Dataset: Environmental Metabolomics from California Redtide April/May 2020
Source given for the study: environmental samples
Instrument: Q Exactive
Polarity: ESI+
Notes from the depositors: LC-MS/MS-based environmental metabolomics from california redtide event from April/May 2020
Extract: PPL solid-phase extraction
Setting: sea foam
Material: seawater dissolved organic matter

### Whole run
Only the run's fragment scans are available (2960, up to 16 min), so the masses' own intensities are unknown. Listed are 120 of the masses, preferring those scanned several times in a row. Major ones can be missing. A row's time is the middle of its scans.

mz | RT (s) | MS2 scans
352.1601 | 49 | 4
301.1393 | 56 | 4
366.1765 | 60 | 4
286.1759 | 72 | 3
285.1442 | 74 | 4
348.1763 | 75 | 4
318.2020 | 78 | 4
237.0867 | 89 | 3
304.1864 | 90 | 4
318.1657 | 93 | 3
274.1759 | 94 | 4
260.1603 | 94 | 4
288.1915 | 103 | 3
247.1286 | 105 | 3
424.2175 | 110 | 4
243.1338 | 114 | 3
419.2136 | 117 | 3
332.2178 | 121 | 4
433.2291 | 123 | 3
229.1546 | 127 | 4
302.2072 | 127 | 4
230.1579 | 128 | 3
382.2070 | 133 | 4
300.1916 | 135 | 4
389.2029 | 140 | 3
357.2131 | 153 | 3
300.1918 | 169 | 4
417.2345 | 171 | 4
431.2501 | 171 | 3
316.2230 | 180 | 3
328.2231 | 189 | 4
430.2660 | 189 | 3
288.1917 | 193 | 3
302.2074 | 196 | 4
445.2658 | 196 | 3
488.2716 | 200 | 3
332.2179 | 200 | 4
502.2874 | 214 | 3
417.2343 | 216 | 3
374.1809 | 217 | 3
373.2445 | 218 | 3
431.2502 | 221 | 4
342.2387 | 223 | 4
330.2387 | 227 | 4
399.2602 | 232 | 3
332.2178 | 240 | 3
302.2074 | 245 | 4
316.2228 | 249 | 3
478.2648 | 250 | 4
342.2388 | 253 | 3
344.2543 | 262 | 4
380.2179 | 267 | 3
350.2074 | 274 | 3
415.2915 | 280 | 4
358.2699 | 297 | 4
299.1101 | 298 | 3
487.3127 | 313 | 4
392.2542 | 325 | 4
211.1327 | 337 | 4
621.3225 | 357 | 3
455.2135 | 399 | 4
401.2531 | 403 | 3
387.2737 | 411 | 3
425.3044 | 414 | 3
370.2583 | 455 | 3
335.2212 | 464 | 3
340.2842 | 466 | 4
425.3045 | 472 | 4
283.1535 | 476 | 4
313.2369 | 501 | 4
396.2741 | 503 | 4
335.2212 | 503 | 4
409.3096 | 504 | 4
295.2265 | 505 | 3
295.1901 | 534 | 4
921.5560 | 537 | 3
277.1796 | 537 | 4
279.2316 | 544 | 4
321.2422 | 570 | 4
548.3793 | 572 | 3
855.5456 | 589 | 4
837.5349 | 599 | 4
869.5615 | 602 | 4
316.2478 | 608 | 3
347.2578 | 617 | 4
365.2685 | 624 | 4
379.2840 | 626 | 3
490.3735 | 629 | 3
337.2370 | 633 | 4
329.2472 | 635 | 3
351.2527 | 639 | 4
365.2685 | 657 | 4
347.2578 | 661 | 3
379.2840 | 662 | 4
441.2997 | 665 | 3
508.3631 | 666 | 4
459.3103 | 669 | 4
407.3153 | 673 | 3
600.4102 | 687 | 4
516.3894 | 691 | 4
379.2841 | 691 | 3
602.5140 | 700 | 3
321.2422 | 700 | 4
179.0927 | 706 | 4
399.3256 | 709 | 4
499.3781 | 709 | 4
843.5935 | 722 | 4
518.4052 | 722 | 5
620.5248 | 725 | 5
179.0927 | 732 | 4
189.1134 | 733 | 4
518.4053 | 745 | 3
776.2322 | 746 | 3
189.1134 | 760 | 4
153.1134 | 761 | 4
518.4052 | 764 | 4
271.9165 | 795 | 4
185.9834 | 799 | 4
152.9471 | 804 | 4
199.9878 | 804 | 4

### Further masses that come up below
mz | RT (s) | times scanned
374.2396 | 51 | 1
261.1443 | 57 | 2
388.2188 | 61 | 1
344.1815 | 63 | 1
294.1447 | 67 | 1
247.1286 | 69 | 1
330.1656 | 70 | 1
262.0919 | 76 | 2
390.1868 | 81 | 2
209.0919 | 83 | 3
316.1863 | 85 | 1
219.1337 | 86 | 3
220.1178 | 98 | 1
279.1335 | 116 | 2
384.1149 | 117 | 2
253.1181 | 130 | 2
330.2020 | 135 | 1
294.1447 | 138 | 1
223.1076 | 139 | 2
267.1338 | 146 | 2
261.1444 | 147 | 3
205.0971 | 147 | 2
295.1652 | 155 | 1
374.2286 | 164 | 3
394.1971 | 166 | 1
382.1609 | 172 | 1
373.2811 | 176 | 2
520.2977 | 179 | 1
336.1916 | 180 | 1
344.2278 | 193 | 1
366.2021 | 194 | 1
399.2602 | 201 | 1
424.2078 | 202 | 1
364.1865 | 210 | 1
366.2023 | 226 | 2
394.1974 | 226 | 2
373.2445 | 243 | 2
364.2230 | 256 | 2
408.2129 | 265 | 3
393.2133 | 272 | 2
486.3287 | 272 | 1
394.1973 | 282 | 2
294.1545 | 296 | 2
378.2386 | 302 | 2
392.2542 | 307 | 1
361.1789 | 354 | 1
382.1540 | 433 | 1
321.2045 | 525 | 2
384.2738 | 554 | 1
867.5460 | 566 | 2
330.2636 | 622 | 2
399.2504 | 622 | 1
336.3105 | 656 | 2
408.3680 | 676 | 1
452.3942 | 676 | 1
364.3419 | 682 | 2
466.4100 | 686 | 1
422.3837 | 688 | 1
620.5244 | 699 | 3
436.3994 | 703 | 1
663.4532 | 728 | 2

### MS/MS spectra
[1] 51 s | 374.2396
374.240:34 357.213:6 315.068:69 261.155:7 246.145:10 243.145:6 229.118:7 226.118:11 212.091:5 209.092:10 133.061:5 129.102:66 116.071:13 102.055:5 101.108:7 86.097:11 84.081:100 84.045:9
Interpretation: Tentatively Lys-Leu-Asn, CC(C)CC(NC(=O)C(N)CCCCN)C(=O)NC(CC(N)=O)C(=O)O or a related isomer (C16H31N5O5, [M+H]+). (p = 0.50).
Peak assignments:
  374.240 C16H32N5O5+ (precursor)
  357.213 C16H29N4O5+ loss of NH3
  261.155 C10H21N4O4+ loss of C6H11NO
  246.145 C10H20N3O4+ loss of C6H12N2O
  243.145 C10H19N4O3+ loss of C6H13NO2
  229.118 C10H17N2O4+ loss of C6H15N3O
  226.118 C10H16N3O3+ loss of C6H16N2O2
  133.061 C4H9N2O3+
  129.102 C6H13N2O+
  116.071 C5H10NO2+
  102.055 C4H8NO2+
  101.108 C5H13N2+
  86.097 C5H12N+
  84.081 C5H10N+
  84.045 C4H6NO+

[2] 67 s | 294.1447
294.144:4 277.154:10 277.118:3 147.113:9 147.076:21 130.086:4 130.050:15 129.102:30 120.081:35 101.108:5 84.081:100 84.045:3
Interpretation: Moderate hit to Phe-Gln, NC(=O)CCC(NC(=O)C(N)Cc1ccccc1)C(=O)O; C14H19N3O4 as [M+H]+. The formula is firmer than the structure.
Peak assignments:
  294.144 C14H20N3O4+ (precursor)
  277.118 C14H17N2O4+ loss of NH3
  147.076 C5H11N2O3+ loss of C9H9NO
  130.086 C6H12NO2+ loss of C8H8N2O2
  130.050 C5H8NO3+ loss of C9H12N2O
  129.102 C6H13N2O+ loss of C8H7NO3
  120.081 C8H10N+ loss of C6H10N2O4
  101.108 C5H13N2+ loss of C9H7NO4
  84.081 C5H10N+
  84.045 C4H6NO+

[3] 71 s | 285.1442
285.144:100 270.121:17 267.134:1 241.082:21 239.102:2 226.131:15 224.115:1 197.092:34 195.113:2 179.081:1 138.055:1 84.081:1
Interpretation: Level 2: Palythene | C13H20N2O5 | [M+H]+ | CC=CNC1=C(OC)C(=NCC(=O)O)CC(O)(CO)C1 The isomer CCC=NC1=C(OC)C(=NCC(=O)O)CC(O)(CO)C1 fits about as well.
Peak assignments:
  285.144 C13H21N2O5+ (precursor)
  270.121 C12H18N2O5+•
  267.134 C13H19N2O4+ loss of H2O
  241.082 C10H13N2O5+ loss of C3H8
  239.102 C11H15N2O4+ loss of C2H6O
  226.131 C11H18N2O3+•
  197.092 C9H13N2O3+ loss of C4H8O2
  195.113 C10H15N2O2+ loss of C3H6O3
  179.081 C9H11N2O2+ loss of C4H10O3
  138.055 C7H8NO2+ loss of C6H13NO3

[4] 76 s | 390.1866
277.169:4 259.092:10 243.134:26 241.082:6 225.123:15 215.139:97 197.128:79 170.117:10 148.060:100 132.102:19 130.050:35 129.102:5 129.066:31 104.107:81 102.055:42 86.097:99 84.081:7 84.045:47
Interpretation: Tentatively Glu-Leu-Glu, CC(C)CC(NC(=O)C(N)CCC(=O)O)C(=O)NC(CCC(=O)O)C(=O)O or a related isomer (C16H27N3O8, [M+H]+). (p = 0.61).
Peak assignments:
  259.092 C10H15N2O6+ loss of C6H13NO2
  243.134 C11H19N2O4+ loss of C5H9NO4
  241.082 C10H13N2O5+ loss of C6H15NO3
  225.123 C11H17N2O3+ loss of C5H11NO5
  215.139 C10H19N2O3+ loss of C6H9NO5
  197.128 C10H17N2O2+ loss of C6H11NO6
  170.117 C9H16NO2+
  148.060 C5H10NO4+
  132.102 C6H14NO2+
  130.050 C5H8NO3+
  129.102 C6H13N2O+
  129.066 C5H9N2O2+
  104.107 C5H14NO+
  102.055 C4H8NO2+
  86.097 C5H12N+
  84.081 C5H10N+
  84.045 C4H6NO+

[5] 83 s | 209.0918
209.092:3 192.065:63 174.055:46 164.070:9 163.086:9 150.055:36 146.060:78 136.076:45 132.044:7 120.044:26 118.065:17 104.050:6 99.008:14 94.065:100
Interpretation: [M+H]+, C10H12N2O3, Nc1ccccc1C(=O)CC(N)C(=O)O, Kynurenine [level 2].
Peak assignments:
  209.092 C10H13N2O3+ (precursor)
  192.065 C10H10NO3+ loss of NH3
  174.055 C10H8NO2+ loss of H2O + NH3
  164.070 C9H10NO2+ loss of CH3NO
  163.086 C9H11N2O+ loss of CH2O2
  150.055 C8H8NO2+ loss of C2H5NO
  146.060 C9H8NO+ loss of CH5NO2
  136.076 C8H10NO+ loss of C2H3NO2
  132.044 C8H6NO+ loss of C2H7NO2
  120.044 C7H6NO+ loss of C3H7NO2
  118.065 C8H8N+ loss of C2H5NO3
  104.050 C7H6N+ loss of C3H7NO3
  99.008 C4H3O3+ loss of C6H10N2
  94.065 C6H8N+ loss of C4H5NO3

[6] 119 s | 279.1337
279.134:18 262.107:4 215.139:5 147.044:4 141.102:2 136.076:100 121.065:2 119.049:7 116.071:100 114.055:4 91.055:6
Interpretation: [M+H]+ of tyrosyl-proline (C14H18N2O4); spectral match. NC(Cc1ccc(O)cc1)C(=O)N1CCCC1C(=O)O.
Peak assignments:
  279.134 C14H19N2O4+ (precursor)
  262.107 C14H16NO4+ loss of NH3
  147.044 C9H7O2+ loss of C5H12N2O2
  136.076 C8H10NO+ tyrosine immonium
  121.065 C8H9O+ loss of C6H10N2O3
  119.049 C8H7O+ loss of C6H12N2O3
  116.071 C5H10NO2+ loss of C9H9NO2
  114.055 C5H8NO2+ loss of C9H11NO2
  91.055 C7H7+ benzyl/tropylium

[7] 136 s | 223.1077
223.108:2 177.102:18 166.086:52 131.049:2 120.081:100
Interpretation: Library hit: Glycyl-L-phenylalanine; C11H14N2O3; [M+H]+; NCC(=O)NC(Cc1ccccc1)C(=O)O.
Peak assignments:
  223.108 C11H15N2O3+ (precursor)
  177.102 C10H13N2O+ loss of CH2O2
  166.086 C9H12NO2+ loss of C2H3NO
  131.049 C9H7O+ loss of C2H8N2O2
  120.081 C8H10N+ phenylalanine immonium

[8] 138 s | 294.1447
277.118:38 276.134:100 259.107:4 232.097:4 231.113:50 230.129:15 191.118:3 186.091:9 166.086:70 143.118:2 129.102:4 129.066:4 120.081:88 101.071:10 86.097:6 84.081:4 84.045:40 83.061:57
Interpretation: Tentatively Gln-Phe, NC(=O)CCC(N)C(=O)NC(Cc1ccccc1)C(=O)O or a related isomer (C14H19N3O4, [M+H]+). (p = 0.69).
Peak assignments:
  277.118 C14H17N2O4+ loss of NH3
  276.134 C14H18N3O3+ loss of H2O
  259.107 C14H15N2O3+ loss of H2O + NH3
  231.113 C13H15N2O2+ loss of CH5NO2
  230.129 C13H16N3O+ loss of CH2O2 + H2O
  186.091 C12H12NO+ loss of C2H8N2O3
  166.086 C9H12NO2+ loss of C5H8N2O2
  129.102 C6H13N2O+ loss of C8H7NO3
  120.081 C8H10N+ loss of C6H10N2O4
  101.071 C4H9N2O+ loss of C10H11NO3
  86.097 C5H12N+
  84.081 C5H10N+
  84.045 C4H6NO+
  83.061 C4H7N2+

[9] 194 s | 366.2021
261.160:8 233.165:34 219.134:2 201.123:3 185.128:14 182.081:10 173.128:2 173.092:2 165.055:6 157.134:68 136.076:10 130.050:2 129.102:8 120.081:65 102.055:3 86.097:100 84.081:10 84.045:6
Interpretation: Tentatively Phe-Leu-Ser, CC(C)CC(NC(=O)C(N)Cc1ccccc1)C(=O)NC(CO)C(=O)O or a related isomer (C18H27N3O5, [M+H]+). (p = 0.52).
Peak assignments:
  261.160 C15H21N2O2+ loss of C3H7NO3
  233.165 C14H21N2O+ loss of C4H7NO4
  185.128 C9H17N2O2+ loss of C9H11NO3
  182.081 C9H12NO3+ loss of C9H16N2O2
  165.055 C9H9O3+
  157.134 C8H17N2O+
  136.076 C8H10NO+
  129.102 C6H13N2O+
  120.081 C8H10N+
  86.097 C5H12N+
  84.081 C5H10N+
  84.045 C4H6NO+
Candidates for C18H27N3O5 [M+H]+, with the chance of each:
  Phe-Ile-Ser, CCC(C)C(NC(=O)C(N)Cc1ccccc1)C(=O)NC(CO)C(=O)O (0.17)
  Phe-Leu-Ser, CC(C)CC(NC(=O)C(N)Cc1ccccc1)C(=O)NC(CO)C(=O)O (0.17)
  Leu-Phe-Ser, CC(C)CC(N)C(=O)NC(Cc1ccccc1)C(=O)NC(CO)C(=O)O (0.03)
  something else (0.63)

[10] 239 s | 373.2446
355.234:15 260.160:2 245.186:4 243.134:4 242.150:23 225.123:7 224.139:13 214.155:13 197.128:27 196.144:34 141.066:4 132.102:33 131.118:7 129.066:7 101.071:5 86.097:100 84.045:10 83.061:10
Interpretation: Tentatively Gln-Leu-Ile, CCC(C)C(NC(=O)C(CC(C)C)NC(=O)C(N)CCC(N)=O)C(=O)O or a related isomer (C17H32N4O5, [M+H]+). (p = 0.51).
Peak assignments:
  355.234 C17H31N4O4+ loss of H2O
  242.150 C11H20N3O3+ loss of C6H13NO2
  225.123 C11H17N2O3+ loss of C6H16N2O2
  224.139 C11H18N3O2+ loss of C6H15NO3
  214.155 C10H20N3O2+ loss of C7H13NO3
  197.128 C10H17N2O2+ loss of C7H16N2O3
  196.144 C10H18N3O+ loss of C7H15NO4
  132.102 C6H14NO2+
  131.118 C6H15N2O+
  129.066 C5H9N2O2+
  101.071 C4H9N2O+
  86.097 C5H12N+
  84.045 C4H6NO+
  83.061 C4H7N2+

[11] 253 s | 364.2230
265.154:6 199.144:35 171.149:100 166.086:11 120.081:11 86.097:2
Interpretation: [M+H]+ of C19H29N3O4; probably Val-Val-Phe, CC(C)C(N)C(=O)NC(C(=O)NC(Cc1ccccc1)C(=O)O)C(C)C or a near isomer. (p = 0.75). Class: Polypeptides.
Peak assignments:
  265.154 C14H21N2O3+ loss of C5H9NO
  199.144 C10H19N2O2+ loss of C9H11NO2
  171.149 C9H19N2O+ loss of C10H11NO3
  166.086 C9H12NO2+ loss of C10H18N2O2
  120.081 C8H10N+

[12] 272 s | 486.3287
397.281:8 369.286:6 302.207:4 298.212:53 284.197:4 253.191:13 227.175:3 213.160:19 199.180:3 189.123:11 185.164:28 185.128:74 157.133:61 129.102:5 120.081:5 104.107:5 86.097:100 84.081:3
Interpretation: Tentatively CCC(C)C(N)C(=O)NC(C)C(=O)NC(C)C(=O)NC(CC(C)C)C(=O)NC(C(=O)O)C(C)C or a related isomer (C23H43N5O6, [M+H]+). (p = 0.51).
Peak assignments:
  397.281 C20H37N4O4+ loss of C3H7NO2
  369.286 C19H37N4O3+ loss of C4H7NO3
  302.207 C14H28N3O4+ loss of C9H16N2O2
  298.212 C15H28N3O3+ loss of C8H16N2O3
  253.191 C14H25N2O2+
  213.160 C11H21N2O2+
  189.123 C8H17N2O3+
  185.164 C10H21N2O+
  185.128 C9H17N2O2+
  157.133 C8H17N2O+
  129.102 C6H13N2O+
  120.081 C8H10N+
  104.107 C5H14NO+
  86.097 C5H12N+

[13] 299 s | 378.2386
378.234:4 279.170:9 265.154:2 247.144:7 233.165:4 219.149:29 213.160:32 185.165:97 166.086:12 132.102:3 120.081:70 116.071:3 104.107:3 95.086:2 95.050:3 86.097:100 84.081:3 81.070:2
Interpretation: Tentatively Ile-Val-Phe, CCC(C)C(N)C(=O)NC(C(=O)NC(Cc1ccccc1)C(=O)O)C(C)C or a related isomer (C20H31N3O4, [M+H]+). (p = 0.52).
Peak assignments:
  279.170 C15H23N2O3+ loss of C5H9NO
  247.144 C14H19N2O2+ loss of C6H13NO2
  233.165 C14H21N2O+ loss of C6H11NO3
  219.149 C13H19N2O+ loss of C7H13NO3
  213.160 C11H21N2O2+ loss of C9H11NO2
  185.165 C10H21N2O+ loss of C10H11NO3
  166.086 C9H12NO2+
  120.081 C8H10N+
  86.097 C5H12N+
Candidates for C20H31N3O4 [M+H]+, with the chance of each:
  Ile-Val-Phe, CCC(C)C(N)C(=O)NC(C(=O)NC(Cc1ccccc1)C(=O)O)C(C)C (0.13)
  Leu-Val-Phe, CC(C)CC(N)C(=O)NC(C(=O)NC(Cc1ccccc1)C(=O)O)C(C)C (0.10)
  Val-Leu-Phe, CC(C)CC(NC(=O)C(N)C(C)C)C(=O)NC(Cc1ccccc1)C(=O)O (0.07)
  Val-Ile-Phe, CCC(C)C(NC(=O)C(N)C(C)C)C(=O)NC(Cc1ccccc1)C(=O)O (0.06)
  something else (0.64)

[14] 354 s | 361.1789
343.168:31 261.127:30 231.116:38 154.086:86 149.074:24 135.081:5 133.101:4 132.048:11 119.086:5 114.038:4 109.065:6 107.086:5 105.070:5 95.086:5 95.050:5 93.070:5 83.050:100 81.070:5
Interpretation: Tentatively CC(C)=CC(=O)SCCNC(=O)CCNC(=O)C(O)C(C)(C)CO or a related isomer (C16H28N2O5S, [M+H]+). (p = 0.50).
Peak assignments:
  343.168 C16H27N2O4S+ loss of H2O
  261.127 C11H21N2O3S+ loss of C5H8O2
  231.116 C10H19N2O2S+ loss of C6H10O3
  154.086 C8H12NO2+
  149.074 C5H13N2OS+
  135.081 C9H11O+
  132.048 C5H10NOS+
  119.086 C9H11+
  114.038 C5H8NS+
  109.065 C7H9O+
  107.086 C8H11+
  105.070 C8H9+
  95.086 C7H11+
  95.050 C6H7O+
  93.070 C7H9+
  83.050 C5H7O+
  81.070 C6H9+
Candidates for C16H28N2O5S [M+H]+, with the chance of each:
  CC(C)=CC(=O)SCCNC(=O)CCNC(=O)C(O)C(C)(C)CO (0.10)
  something else (0.90)

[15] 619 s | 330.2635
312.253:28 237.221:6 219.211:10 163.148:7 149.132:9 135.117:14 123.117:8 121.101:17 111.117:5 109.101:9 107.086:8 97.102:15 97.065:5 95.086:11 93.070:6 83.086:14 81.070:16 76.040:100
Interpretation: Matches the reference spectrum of 3-hydroxyhexadecanoyl glycine. Formula C18H35NO4, ion [M+H]+, structure C(CCCCCC)CCCCCCC(O)CC(=O)NCC(=O)O. Chain, branch and double-bond positions are not determined.
Peak assignments:
  312.253 C18H34NO3+ loss of H2O
  237.221 C16H29O+ loss of C2H7NO3
  219.211 C16H27+
  163.148 C12H19+
  149.132 C11H17+
  135.117 C10H15+
  123.117 C9H15+
  111.117 C8H15+
  109.101 C8H13+
  107.086 C8H11+
  97.102 C7H13+
  97.065 C6H9O+
  95.086 C7H11+
  93.070 C7H9+
  83.086 C6H11+
  81.070 C6H9+
  76.040 C2H6NO2+

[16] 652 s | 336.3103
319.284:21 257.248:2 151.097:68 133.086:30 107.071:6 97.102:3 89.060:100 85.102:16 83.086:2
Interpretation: [M+NH4]+ of C18H38O4; probably Triethylene Glycol Monododecyl Ether, CCCCCCCCCCCCOCCOCCOCCO or a near isomer. (p = 0.72).
Peak assignments:
  319.284 C18H39O4+ loss of NH3
  151.097 C6H15O4+ loss of C12H27N
  107.071 C4H11O3+
  85.102 C6H13+

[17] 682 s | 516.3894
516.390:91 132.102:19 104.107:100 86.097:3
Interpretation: Tentatively LDGCC 18:1, CCCCCCCCC=CCCCCCCCC(=O)OCC(O)COC(OCC[N+](C)(C)C)C(=O)[O-] or a related isomer (C28H53NO7, [M+H]+). (p = 0.63).
Peak assignments:
  516.390 C28H54NO7+ (precursor)
  132.102 C6H14NO2+
  104.107 C5H14NO+

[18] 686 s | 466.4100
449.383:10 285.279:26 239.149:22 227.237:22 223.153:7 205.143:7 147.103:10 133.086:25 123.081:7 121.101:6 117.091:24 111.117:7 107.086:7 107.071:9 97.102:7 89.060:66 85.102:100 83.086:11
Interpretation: Tentatively CCCCCCCCCCCCOCC(C)OCC(C)OCC(C)OCCOCCO or a related isomer (C25H52O6, [M+NH4]+). (p = 0.52). Class: Organooxygen compounds.
Peak assignments:
  449.383 C25H53O6+ loss of NH3
  239.149 C10H23O6+
  227.237 C15H31O+
  223.153 C10H23O5+
  147.103 C7H15O3+
  117.091 C6H13O2+
  111.117 C8H15+
  107.086 C8H11+
  107.071 C4H11O3+
  97.102 C7H13+
  85.102 C6H13+
  83.086 C6H11+
Candidates for C25H52O6 [M+NH4]+, with the chance of each:
  CCCCCCCCCCCCOCC(C)OCC(C)OCC(C)OCCOCCO (0.40)
  something else (0.60)

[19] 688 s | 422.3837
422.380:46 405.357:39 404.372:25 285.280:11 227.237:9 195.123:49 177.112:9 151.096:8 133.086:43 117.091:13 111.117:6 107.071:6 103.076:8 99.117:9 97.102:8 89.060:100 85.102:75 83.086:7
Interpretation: Tentatively 2-[2-[2-(2-pentadecoxyethoxy)ethoxy]ethoxy]ethanol, CCCCCCCCCCCCCCCOCCOCCOCCOCCO or a related isomer (C23H48O5, [M+NH4]+). (p = 0.52).
Peak assignments:
  422.380 C23H52NO5+ (precursor)
  405.357 C23H49O5+ loss of NH3
  227.237 C15H31O+
  195.123 C8H19O5+
  151.096 C6H15O4+
  117.091 C6H13O2+
  111.117 C8H15+
  107.071 C4H11O3+
  103.076 C5H11O2+
  99.117 C7H15+
  97.102 C7H13+
  85.102 C6H13+
  83.086 C6H11+
Candidates for C23H48O5 [M+NH4]+, with the chance of each:
  2-[2-[2-(2-pentadecoxyethoxy)ethoxy]ethoxy]ethanol, CCCCCCCCCCCCCCCOCCOCCOCCOCCO (0.38)
  1-[2-[2-[2-(2-ethoxyethoxy)ethoxy]ethoxy]ethoxy]tridecane, CCCCCCCCCCCCCOCCOCCOCCOCCOCC (0.04)
  CC(C)CCCC(C)CCCC(C)CCOCCOCCOCCOCCO (0.03)
  something else (0.55)

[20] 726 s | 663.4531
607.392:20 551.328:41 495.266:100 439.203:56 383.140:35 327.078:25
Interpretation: [M+H]+ of C42H63O4P, probably Tris(2,4-di-tert-butylphenyl)phosphate, CC(C)(C)c1ccc(OP(=O)(Oc2ccc(C(C)(C)C)cc2C(C)(C)C)Oc2ccc(C(C)(C)C)cc2C(C)(C)C)c(C(C)(C)C)c1. (p = 0.77). Class: Organic phosphoric acids and derivatives.
Peak assignments:
  607.392 C38H56O4P+ loss of C4H8
  551.328 C34H48O4P+ loss of C8H16
  495.266 C30H40O4P+ loss of C12H24
  439.203 C26H32O4P+
  383.140 C22H24O4P+
  327.078 C18H16O4P+
Candidates for C42H63O4P [M+H]+, with the chance of each:
  Tris(2,4-di-tert-butylphenyl)phosphate, CC(C)(C)c1ccc(OP(=O)(Oc2ccc(C(C)(C)C)cc2C(C)(C)C)Oc2ccc(C(C)(C)C)cc2C(C)(C)C)c(C(C)(C)C)c1 (0.77)
  tris(3,5-ditert-butylphenyl) phosphate, CC(C)(C)c1cc(OP(=O)(Oc2cc(C(C)(C)C)cc(C(C)(C)C)c2)Oc2cc(C(C)(C)C)cc(C(C)(C)C)c2)cc(C(C)(C)C)c1 (0.04)
  something else (0.19)

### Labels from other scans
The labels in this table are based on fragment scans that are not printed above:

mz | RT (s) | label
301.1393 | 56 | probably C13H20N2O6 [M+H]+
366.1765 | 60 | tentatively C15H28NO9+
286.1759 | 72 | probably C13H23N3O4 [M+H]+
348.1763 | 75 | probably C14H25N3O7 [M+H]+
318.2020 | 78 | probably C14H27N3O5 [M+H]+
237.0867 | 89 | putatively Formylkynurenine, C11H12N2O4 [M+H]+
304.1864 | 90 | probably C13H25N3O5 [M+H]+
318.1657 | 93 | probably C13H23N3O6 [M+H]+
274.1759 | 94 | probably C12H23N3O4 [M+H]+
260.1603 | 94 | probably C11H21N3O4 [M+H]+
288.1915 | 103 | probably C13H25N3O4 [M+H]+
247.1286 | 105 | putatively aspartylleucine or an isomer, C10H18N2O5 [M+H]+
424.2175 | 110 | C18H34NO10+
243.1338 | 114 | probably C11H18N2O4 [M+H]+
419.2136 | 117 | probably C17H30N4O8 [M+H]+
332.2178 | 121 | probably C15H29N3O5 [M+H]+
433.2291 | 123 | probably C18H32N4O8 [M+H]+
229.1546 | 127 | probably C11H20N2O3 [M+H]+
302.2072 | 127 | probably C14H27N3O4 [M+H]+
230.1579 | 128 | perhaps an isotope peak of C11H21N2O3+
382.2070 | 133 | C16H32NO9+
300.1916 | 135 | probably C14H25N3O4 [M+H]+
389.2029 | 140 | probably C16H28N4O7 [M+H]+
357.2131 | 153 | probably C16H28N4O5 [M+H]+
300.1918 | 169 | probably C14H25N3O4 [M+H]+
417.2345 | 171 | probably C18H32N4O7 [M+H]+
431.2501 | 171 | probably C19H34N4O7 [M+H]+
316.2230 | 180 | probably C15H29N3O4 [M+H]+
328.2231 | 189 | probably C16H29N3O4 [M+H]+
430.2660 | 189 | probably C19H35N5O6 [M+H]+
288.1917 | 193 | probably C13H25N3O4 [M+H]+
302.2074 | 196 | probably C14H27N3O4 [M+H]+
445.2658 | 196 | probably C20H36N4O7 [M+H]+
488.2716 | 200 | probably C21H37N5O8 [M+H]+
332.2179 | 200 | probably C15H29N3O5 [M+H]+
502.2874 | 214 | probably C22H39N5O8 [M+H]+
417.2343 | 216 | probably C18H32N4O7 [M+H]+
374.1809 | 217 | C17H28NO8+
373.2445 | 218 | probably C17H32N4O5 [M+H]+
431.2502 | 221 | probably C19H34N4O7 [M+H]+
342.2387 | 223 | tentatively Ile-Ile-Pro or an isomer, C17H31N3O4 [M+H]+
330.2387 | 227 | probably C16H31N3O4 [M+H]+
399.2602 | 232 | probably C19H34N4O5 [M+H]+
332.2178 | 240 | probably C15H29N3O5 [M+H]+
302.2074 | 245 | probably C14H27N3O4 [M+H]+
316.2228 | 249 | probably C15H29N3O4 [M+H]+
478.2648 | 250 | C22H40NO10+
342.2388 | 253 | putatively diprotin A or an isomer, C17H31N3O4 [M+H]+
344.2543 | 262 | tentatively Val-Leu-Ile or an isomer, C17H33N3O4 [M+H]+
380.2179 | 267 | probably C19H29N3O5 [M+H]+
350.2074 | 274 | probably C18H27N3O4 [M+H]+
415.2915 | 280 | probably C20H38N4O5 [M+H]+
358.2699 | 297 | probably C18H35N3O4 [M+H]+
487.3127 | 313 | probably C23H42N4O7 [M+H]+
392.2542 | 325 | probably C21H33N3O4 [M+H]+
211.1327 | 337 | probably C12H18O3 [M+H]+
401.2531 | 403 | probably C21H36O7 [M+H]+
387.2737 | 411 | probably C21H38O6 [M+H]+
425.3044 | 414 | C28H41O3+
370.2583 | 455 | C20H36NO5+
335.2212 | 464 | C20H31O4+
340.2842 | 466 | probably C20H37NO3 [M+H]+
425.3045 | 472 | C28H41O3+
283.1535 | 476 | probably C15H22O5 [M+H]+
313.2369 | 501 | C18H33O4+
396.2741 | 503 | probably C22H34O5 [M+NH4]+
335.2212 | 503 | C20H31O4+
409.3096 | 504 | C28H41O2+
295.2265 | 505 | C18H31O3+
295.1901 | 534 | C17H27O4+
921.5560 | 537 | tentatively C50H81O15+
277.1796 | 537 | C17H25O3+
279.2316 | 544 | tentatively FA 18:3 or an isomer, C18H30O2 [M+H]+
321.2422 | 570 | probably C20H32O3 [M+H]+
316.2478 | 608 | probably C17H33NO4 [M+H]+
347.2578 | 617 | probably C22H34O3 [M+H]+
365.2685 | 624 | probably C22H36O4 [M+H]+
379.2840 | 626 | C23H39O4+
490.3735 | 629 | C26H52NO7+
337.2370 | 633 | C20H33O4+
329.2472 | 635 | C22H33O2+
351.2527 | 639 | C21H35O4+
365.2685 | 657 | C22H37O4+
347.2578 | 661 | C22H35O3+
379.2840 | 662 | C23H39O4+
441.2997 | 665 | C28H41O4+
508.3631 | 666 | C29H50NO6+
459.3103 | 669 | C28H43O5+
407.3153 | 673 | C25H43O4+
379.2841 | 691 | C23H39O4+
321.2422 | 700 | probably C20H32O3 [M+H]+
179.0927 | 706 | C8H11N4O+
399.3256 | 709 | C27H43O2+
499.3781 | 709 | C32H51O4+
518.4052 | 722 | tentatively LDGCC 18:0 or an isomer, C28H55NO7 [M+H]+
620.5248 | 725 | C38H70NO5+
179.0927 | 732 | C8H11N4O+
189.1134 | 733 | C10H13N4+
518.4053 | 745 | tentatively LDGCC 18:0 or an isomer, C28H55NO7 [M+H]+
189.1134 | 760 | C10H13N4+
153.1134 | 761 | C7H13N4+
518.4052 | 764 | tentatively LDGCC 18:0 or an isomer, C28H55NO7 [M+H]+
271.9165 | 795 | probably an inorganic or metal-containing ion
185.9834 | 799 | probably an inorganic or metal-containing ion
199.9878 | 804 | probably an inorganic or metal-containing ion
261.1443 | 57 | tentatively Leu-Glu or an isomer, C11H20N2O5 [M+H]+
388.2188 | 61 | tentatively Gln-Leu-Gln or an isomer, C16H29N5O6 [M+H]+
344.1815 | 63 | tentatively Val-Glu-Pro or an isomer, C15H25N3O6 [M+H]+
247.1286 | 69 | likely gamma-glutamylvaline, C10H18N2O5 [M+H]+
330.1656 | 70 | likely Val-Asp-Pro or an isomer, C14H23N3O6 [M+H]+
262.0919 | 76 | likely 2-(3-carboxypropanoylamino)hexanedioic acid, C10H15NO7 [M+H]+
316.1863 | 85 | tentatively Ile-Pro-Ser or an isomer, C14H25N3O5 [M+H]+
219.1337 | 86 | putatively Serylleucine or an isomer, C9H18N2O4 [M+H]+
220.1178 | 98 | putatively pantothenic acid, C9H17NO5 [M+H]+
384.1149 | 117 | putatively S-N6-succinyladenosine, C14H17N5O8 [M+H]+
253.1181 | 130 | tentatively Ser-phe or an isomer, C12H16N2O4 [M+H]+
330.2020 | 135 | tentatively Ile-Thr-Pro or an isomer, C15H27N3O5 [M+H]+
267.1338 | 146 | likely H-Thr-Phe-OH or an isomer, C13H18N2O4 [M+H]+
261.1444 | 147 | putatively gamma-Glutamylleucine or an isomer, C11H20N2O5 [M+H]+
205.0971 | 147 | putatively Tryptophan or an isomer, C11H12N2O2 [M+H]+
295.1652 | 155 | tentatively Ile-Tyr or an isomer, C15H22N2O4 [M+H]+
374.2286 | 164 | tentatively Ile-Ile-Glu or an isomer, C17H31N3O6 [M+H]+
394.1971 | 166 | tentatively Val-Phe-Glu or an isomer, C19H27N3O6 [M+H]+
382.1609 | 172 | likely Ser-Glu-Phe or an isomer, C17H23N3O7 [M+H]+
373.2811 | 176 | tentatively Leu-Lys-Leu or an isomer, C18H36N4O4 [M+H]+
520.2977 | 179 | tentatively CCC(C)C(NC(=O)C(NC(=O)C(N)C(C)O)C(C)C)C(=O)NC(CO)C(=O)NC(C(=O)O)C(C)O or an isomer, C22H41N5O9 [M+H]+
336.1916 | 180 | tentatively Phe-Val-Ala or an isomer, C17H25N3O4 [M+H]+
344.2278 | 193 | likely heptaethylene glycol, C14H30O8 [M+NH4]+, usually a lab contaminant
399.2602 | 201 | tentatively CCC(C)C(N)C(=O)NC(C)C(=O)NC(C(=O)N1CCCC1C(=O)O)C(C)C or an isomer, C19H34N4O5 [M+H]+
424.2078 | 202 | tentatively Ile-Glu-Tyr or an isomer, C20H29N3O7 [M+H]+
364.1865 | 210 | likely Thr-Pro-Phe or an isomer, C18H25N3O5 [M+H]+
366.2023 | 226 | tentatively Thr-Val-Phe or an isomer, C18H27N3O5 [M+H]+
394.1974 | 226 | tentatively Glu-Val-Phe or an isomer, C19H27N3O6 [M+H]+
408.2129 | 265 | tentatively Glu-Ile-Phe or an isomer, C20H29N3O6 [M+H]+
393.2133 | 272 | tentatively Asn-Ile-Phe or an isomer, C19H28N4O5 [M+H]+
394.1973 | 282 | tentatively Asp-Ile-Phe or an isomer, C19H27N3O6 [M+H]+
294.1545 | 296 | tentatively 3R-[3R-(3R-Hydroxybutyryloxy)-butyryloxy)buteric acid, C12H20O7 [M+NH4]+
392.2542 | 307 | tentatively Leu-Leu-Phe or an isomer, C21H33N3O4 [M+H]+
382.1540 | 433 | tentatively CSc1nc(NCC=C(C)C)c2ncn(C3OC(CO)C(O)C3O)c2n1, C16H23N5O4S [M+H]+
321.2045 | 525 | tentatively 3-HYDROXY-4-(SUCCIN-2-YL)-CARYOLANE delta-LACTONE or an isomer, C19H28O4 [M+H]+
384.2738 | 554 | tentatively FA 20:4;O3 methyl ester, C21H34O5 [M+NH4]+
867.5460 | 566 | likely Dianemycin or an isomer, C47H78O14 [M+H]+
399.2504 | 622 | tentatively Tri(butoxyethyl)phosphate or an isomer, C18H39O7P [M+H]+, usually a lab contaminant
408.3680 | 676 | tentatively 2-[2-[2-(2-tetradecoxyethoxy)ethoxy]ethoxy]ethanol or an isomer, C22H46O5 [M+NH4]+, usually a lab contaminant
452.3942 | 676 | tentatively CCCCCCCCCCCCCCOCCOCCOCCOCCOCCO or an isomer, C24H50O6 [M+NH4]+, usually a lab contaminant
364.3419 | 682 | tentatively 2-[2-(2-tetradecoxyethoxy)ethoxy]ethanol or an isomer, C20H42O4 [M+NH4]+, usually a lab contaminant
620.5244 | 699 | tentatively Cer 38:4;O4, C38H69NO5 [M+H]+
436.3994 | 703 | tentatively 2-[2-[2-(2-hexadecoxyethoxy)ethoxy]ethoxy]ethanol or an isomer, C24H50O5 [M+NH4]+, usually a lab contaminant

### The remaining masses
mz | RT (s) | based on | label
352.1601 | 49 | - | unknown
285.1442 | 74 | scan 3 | putatively Palythene or an isomer, C13H20N2O5 [M+H]+
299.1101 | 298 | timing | probably [M+Na]+ of the molecule that gives 294.1545 (C12H20O7)
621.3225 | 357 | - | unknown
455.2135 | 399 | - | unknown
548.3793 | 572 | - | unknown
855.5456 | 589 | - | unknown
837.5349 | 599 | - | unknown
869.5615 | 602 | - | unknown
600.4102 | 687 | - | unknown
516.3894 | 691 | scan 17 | tentatively LDGCC 18:1 or an isomer, C28H53NO7 [M+H]+
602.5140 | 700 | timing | probably [M+H-H2O]+ of the molecule that gives 620.5244 (tentatively Cer 38:4;O4)
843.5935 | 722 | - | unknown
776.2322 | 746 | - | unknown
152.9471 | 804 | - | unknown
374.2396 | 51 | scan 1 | tentatively Lys-Leu-Asn or an isomer, C16H31N5O5 [M+H]+
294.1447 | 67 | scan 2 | tentatively Phe-Gln or an isomer, C14H19N3O4 [M+H]+
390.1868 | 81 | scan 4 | tentatively Glu-Leu-Glu or an isomer, C16H27N3O8 [M+H]+
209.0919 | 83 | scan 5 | putatively Kynurenine, C10H12N2O3 [M+H]+
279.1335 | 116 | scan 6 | putatively tyrosyl-proline, C14H18N2O4 [M+H]+
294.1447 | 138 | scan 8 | tentatively Gln-Phe or an isomer, C14H19N3O4 [M+H]+
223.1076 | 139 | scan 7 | putatively Glycyl-L-phenylalanine, C11H14N2O3 [M+H]+
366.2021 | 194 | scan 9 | tentatively Phe-Leu-Ser or an isomer, C18H27N3O5 [M+H]+
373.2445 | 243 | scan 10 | tentatively Gln-Leu-Ile or an isomer, C17H32N4O5 [M+H]+
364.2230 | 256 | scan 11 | likely Val-Val-Phe or an isomer, C19H29N3O4 [M+H]+
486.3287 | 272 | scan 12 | tentatively CCC(C)C(N)C(=O)NC(C)C(=O)NC(C)C(=O)NC(CC(C)C)C(=O)NC(C(=O)O)C(C)C or an isomer, C23H43N5O6 [M+H]+
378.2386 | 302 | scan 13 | tentatively Ile-Val-Phe or an isomer, C20H31N3O4 [M+H]+
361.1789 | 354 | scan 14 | tentatively CC(C)=CC(=O)SCCNC(=O)CCNC(=O)C(O)C(C)(C)CO or an isomer, C16H28N2O5S [M+H]+
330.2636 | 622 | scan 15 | putatively 3-hydroxyhexadecanoyl glycine or an isomer, C18H35NO4 [M+H]+
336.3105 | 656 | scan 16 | likely Triethylene Glycol Monododecyl Ether or an isomer, C18H38O4 [M+NH4]+, usually a lab contaminant
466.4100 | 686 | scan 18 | tentatively CCCCCCCCCCCCOCC(C)OCC(C)OCC(C)OCCOCCO or an isomer, C25H52O6 [M+NH4]+, usually a lab contaminant
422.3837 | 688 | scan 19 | tentatively 2-[2-[2-(2-pentadecoxyethoxy)ethoxy]ethoxy]ethanol or an isomer, C23H48O5 [M+NH4]+, usually a lab contaminant
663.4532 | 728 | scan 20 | likely Tris(2,4-di-tert-butylphenyl)phosphate, C42H63O4P [M+H]+, usually a lab contaminant

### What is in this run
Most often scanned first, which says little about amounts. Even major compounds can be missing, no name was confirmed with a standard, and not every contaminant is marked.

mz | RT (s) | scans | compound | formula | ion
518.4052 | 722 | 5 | tentatively LDGCC 18:0 or an isomer | C28H55NO7 | [M+H]+
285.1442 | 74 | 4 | putatively Palythene or an isomer | C13H20N2O5 | [M+H]+
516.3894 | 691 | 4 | tentatively LDGCC 18:1 or an isomer | C28H53NO7 | [M+H]+
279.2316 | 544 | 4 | tentatively FA 18:3 or an isomer | C18H30O2 | [M+H]+
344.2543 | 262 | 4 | tentatively Val-Leu-Ile or an isomer | C17H33N3O4 | [M+H]+
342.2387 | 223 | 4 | tentatively Ile-Ile-Pro or an isomer | C17H31N3O4 | [M+H]+
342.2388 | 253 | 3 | putatively diprotin A or an isomer | C17H31N3O4 | [M+H]+
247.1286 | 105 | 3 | putatively aspartylleucine or an isomer | C10H18N2O5 | [M+H]+
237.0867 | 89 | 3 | putatively Formylkynurenine | C11H12N2O4 | [M+H]+
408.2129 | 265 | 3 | tentatively Glu-Ile-Phe or an isomer | C20H29N3O6 | [M+H]+
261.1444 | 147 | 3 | putatively gamma-Glutamylleucine or an isomer | C11H20N2O5 | [M+H]+
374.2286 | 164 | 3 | tentatively Ile-Ile-Glu or an isomer | C17H31N3O6 | [M+H]+
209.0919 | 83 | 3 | putatively Kynurenine | C10H12N2O3 | [M+H]+
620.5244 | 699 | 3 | tentatively Cer 38:4;O4 | C38H69NO5 | [M+H]+
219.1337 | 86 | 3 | putatively Serylleucine or an isomer | C9H18N2O4 | [M+H]+
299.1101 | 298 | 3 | tentatively 3R-[3R-(3R-Hydroxybutyryloxy)-butyryloxy)buteric acid | C12H20O7 | probably [M+Na]+
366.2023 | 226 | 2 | tentatively Thr-Val-Phe or an isomer | C18H27N3O5 | [M+H]+
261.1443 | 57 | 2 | tentatively Leu-Glu or an isomer | C11H20N2O5 | [M+H]+
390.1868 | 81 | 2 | tentatively Glu-Leu-Glu or an isomer | C16H27N3O8 | [M+H]+
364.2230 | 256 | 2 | likely Val-Val-Phe or an isomer | C19H29N3O4 | [M+H]+
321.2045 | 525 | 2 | tentatively 3-HYDROXY-4-(SUCCIN-2-YL)-CARYOLANE delta-LACTONE or an isomer | C19H28O4 | [M+H]+
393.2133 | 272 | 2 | tentatively Asn-Ile-Phe or an isomer | C19H28N4O5 | [M+H]+
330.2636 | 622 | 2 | putatively 3-hydroxyhexadecanoyl glycine or an isomer | C18H35NO4 | [M+H]+
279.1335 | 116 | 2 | putatively tyrosyl-proline | C14H18N2O4 | [M+H]+
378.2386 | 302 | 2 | tentatively Ile-Val-Phe or an isomer | C20H31N3O4 | [M+H]+
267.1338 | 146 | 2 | likely H-Thr-Phe-OH or an isomer | C13H18N2O4 | [M+H]+
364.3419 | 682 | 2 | tentatively 2-[2-(2-tetradecoxyethoxy)ethoxy]ethanol or an isomer, usually a lab contaminant | C20H42O4 | [M+NH4]+
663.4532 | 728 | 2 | likely Tris(2,4-di-tert-butylphenyl)phosphate, usually a lab contaminant | C42H63O4P | [M+H]+
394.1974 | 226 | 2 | tentatively Glu-Val-Phe or an isomer | C19H27N3O6 | [M+H]+
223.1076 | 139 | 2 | putatively Glycyl-L-phenylalanine | C11H14N2O3 | [M+H]+
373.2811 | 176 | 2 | tentatively Leu-Lys-Leu or an isomer | C18H36N4O4 | [M+H]+
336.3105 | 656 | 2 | likely Triethylene Glycol Monododecyl Ether or an isomer, usually a lab contaminant | C18H38O4 | [M+NH4]+
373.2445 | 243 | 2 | tentatively Gln-Leu-Ile or an isomer | C17H32N4O5 | [M+H]+
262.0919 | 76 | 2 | likely 2-(3-carboxypropanoylamino)hexanedioic acid | C10H15NO7 | [M+H]+
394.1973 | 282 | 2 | tentatively Asp-Ile-Phe or an isomer | C19H27N3O6 | [M+H]+
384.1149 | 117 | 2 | putatively S-N6-succinyladenosine | C14H17N5O8 | [M+H]+
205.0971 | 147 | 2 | putatively Tryptophan or an isomer | C11H12N2O2 | [M+H]+
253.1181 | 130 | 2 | tentatively Ser-phe or an isomer | C12H16N2O4 | [M+H]+
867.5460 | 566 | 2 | likely Dianemycin or an isomer | C47H78O14 | [M+H]+
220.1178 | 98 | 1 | putatively pantothenic acid | C9H17NO5 | [M+H]+
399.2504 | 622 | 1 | tentatively Tri(butoxyethyl)phosphate or an isomer, usually a lab contaminant | C18H39O7P | [M+H]+
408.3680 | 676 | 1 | tentatively 2-[2-[2-(2-tetradecoxyethoxy)ethoxy]ethoxy]ethanol or an isomer, usually a lab contaminant | C22H46O5 | [M+NH4]+
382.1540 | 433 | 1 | tentatively CSc1nc(NCC=C(C)C)c2ncn(C3OC(CO)C(O)C3O)c2n1 | C16H23N5O4S | [M+H]+
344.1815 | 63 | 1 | tentatively Val-Glu-Pro or an isomer | C15H25N3O6 | [M+H]+
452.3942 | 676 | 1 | tentatively CCCCCCCCCCCCCCOCCOCCOCCOCCOCCO or an isomer, usually a lab contaminant | C24H50O6 | [M+NH4]+
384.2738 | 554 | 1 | tentatively FA 20:4;O3 methyl ester | C21H34O5 | [M+NH4]+
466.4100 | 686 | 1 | tentatively CCCCCCCCCCCCOCC(C)OCC(C)OCC(C)OCCOCCO or an isomer, usually a lab contaminant | C25H52O6 | [M+NH4]+
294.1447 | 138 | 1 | tentatively Gln-Phe or an isomer | C14H19N3O4 | [M+H]+
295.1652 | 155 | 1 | tentatively Ile-Tyr or an isomer | C15H22N2O4 | [M+H]+
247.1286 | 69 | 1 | likely gamma-glutamylvaline | C10H18N2O5 | [M+H]+
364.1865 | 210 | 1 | likely Thr-Pro-Phe or an isomer | C18H25N3O5 | [M+H]+
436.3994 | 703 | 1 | tentatively 2-[2-[2-(2-hexadecoxyethoxy)ethoxy]ethoxy]ethanol or an isomer, usually a lab contaminant | C24H50O5 | [M+NH4]+
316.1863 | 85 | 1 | tentatively Ile-Pro-Ser or an isomer | C14H25N3O5 | [M+H]+
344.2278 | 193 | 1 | likely heptaethylene glycol, usually a lab contaminant | C14H30O8 | [M+NH4]+
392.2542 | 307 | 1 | tentatively Leu-Leu-Phe or an isomer | C21H33N3O4 | [M+H]+
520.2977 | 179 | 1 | tentatively CCC(C)C(NC(=O)C(NC(=O)C(N)C(C)O)C(C)C)C(=O)NC(CO)C(=O)NC(C(=O)O)C(C)O or an isomer | C22H41N5O9 | [M+H]+
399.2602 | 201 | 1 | tentatively CCC(C)C(N)C(=O)NC(C)C(=O)NC(C(=O)N1CCCC1C(=O)O)C(C)C or an isomer | C19H34N4O5 | [M+H]+
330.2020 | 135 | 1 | tentatively Ile-Thr-Pro or an isomer | C15H27N3O5 | [M+H]+
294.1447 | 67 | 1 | tentatively Phe-Gln or an isomer | C14H19N3O4 | [M+H]+
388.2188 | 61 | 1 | tentatively Gln-Leu-Gln or an isomer | C16H29N5O6 | [M+H]+
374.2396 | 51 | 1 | tentatively Lys-Leu-Asn or an isomer | C16H31N5O5 | [M+H]+
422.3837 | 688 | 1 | tentatively 2-[2-[2-(2-pentadecoxyethoxy)ethoxy]ethoxy]ethanol or an isomer, usually a lab contaminant | C23H48O5 | [M+NH4]+
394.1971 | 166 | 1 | tentatively Val-Phe-Glu or an isomer | C19H27N3O6 | [M+H]+
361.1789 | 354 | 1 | tentatively CC(C)=CC(=O)SCCNC(=O)CCNC(=O)C(O)C(C)(C)CO or an isomer | C16H28N2O5S | [M+H]+
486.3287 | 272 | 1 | tentatively CCC(C)C(N)C(=O)NC(C)C(=O)NC(C)C(=O)NC(CC(C)C)C(=O)NC(C(=O)O)C(C)C or an isomer | C23H43N5O6 | [M+H]+
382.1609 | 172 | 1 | likely Ser-Glu-Phe or an isomer | C17H23N3O7 | [M+H]+
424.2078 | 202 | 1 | tentatively Ile-Glu-Tyr or an isomer | C20H29N3O7 | [M+H]+
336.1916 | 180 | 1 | tentatively Phe-Val-Ala or an isomer | C17H25N3O4 | [M+H]+
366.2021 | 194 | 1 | tentatively Phe-Leu-Ser or an isomer | C18H27N3O5 | [M+H]+
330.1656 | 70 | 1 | likely Val-Asp-Pro or an isomer | C14H23N3O6 | [M+H]+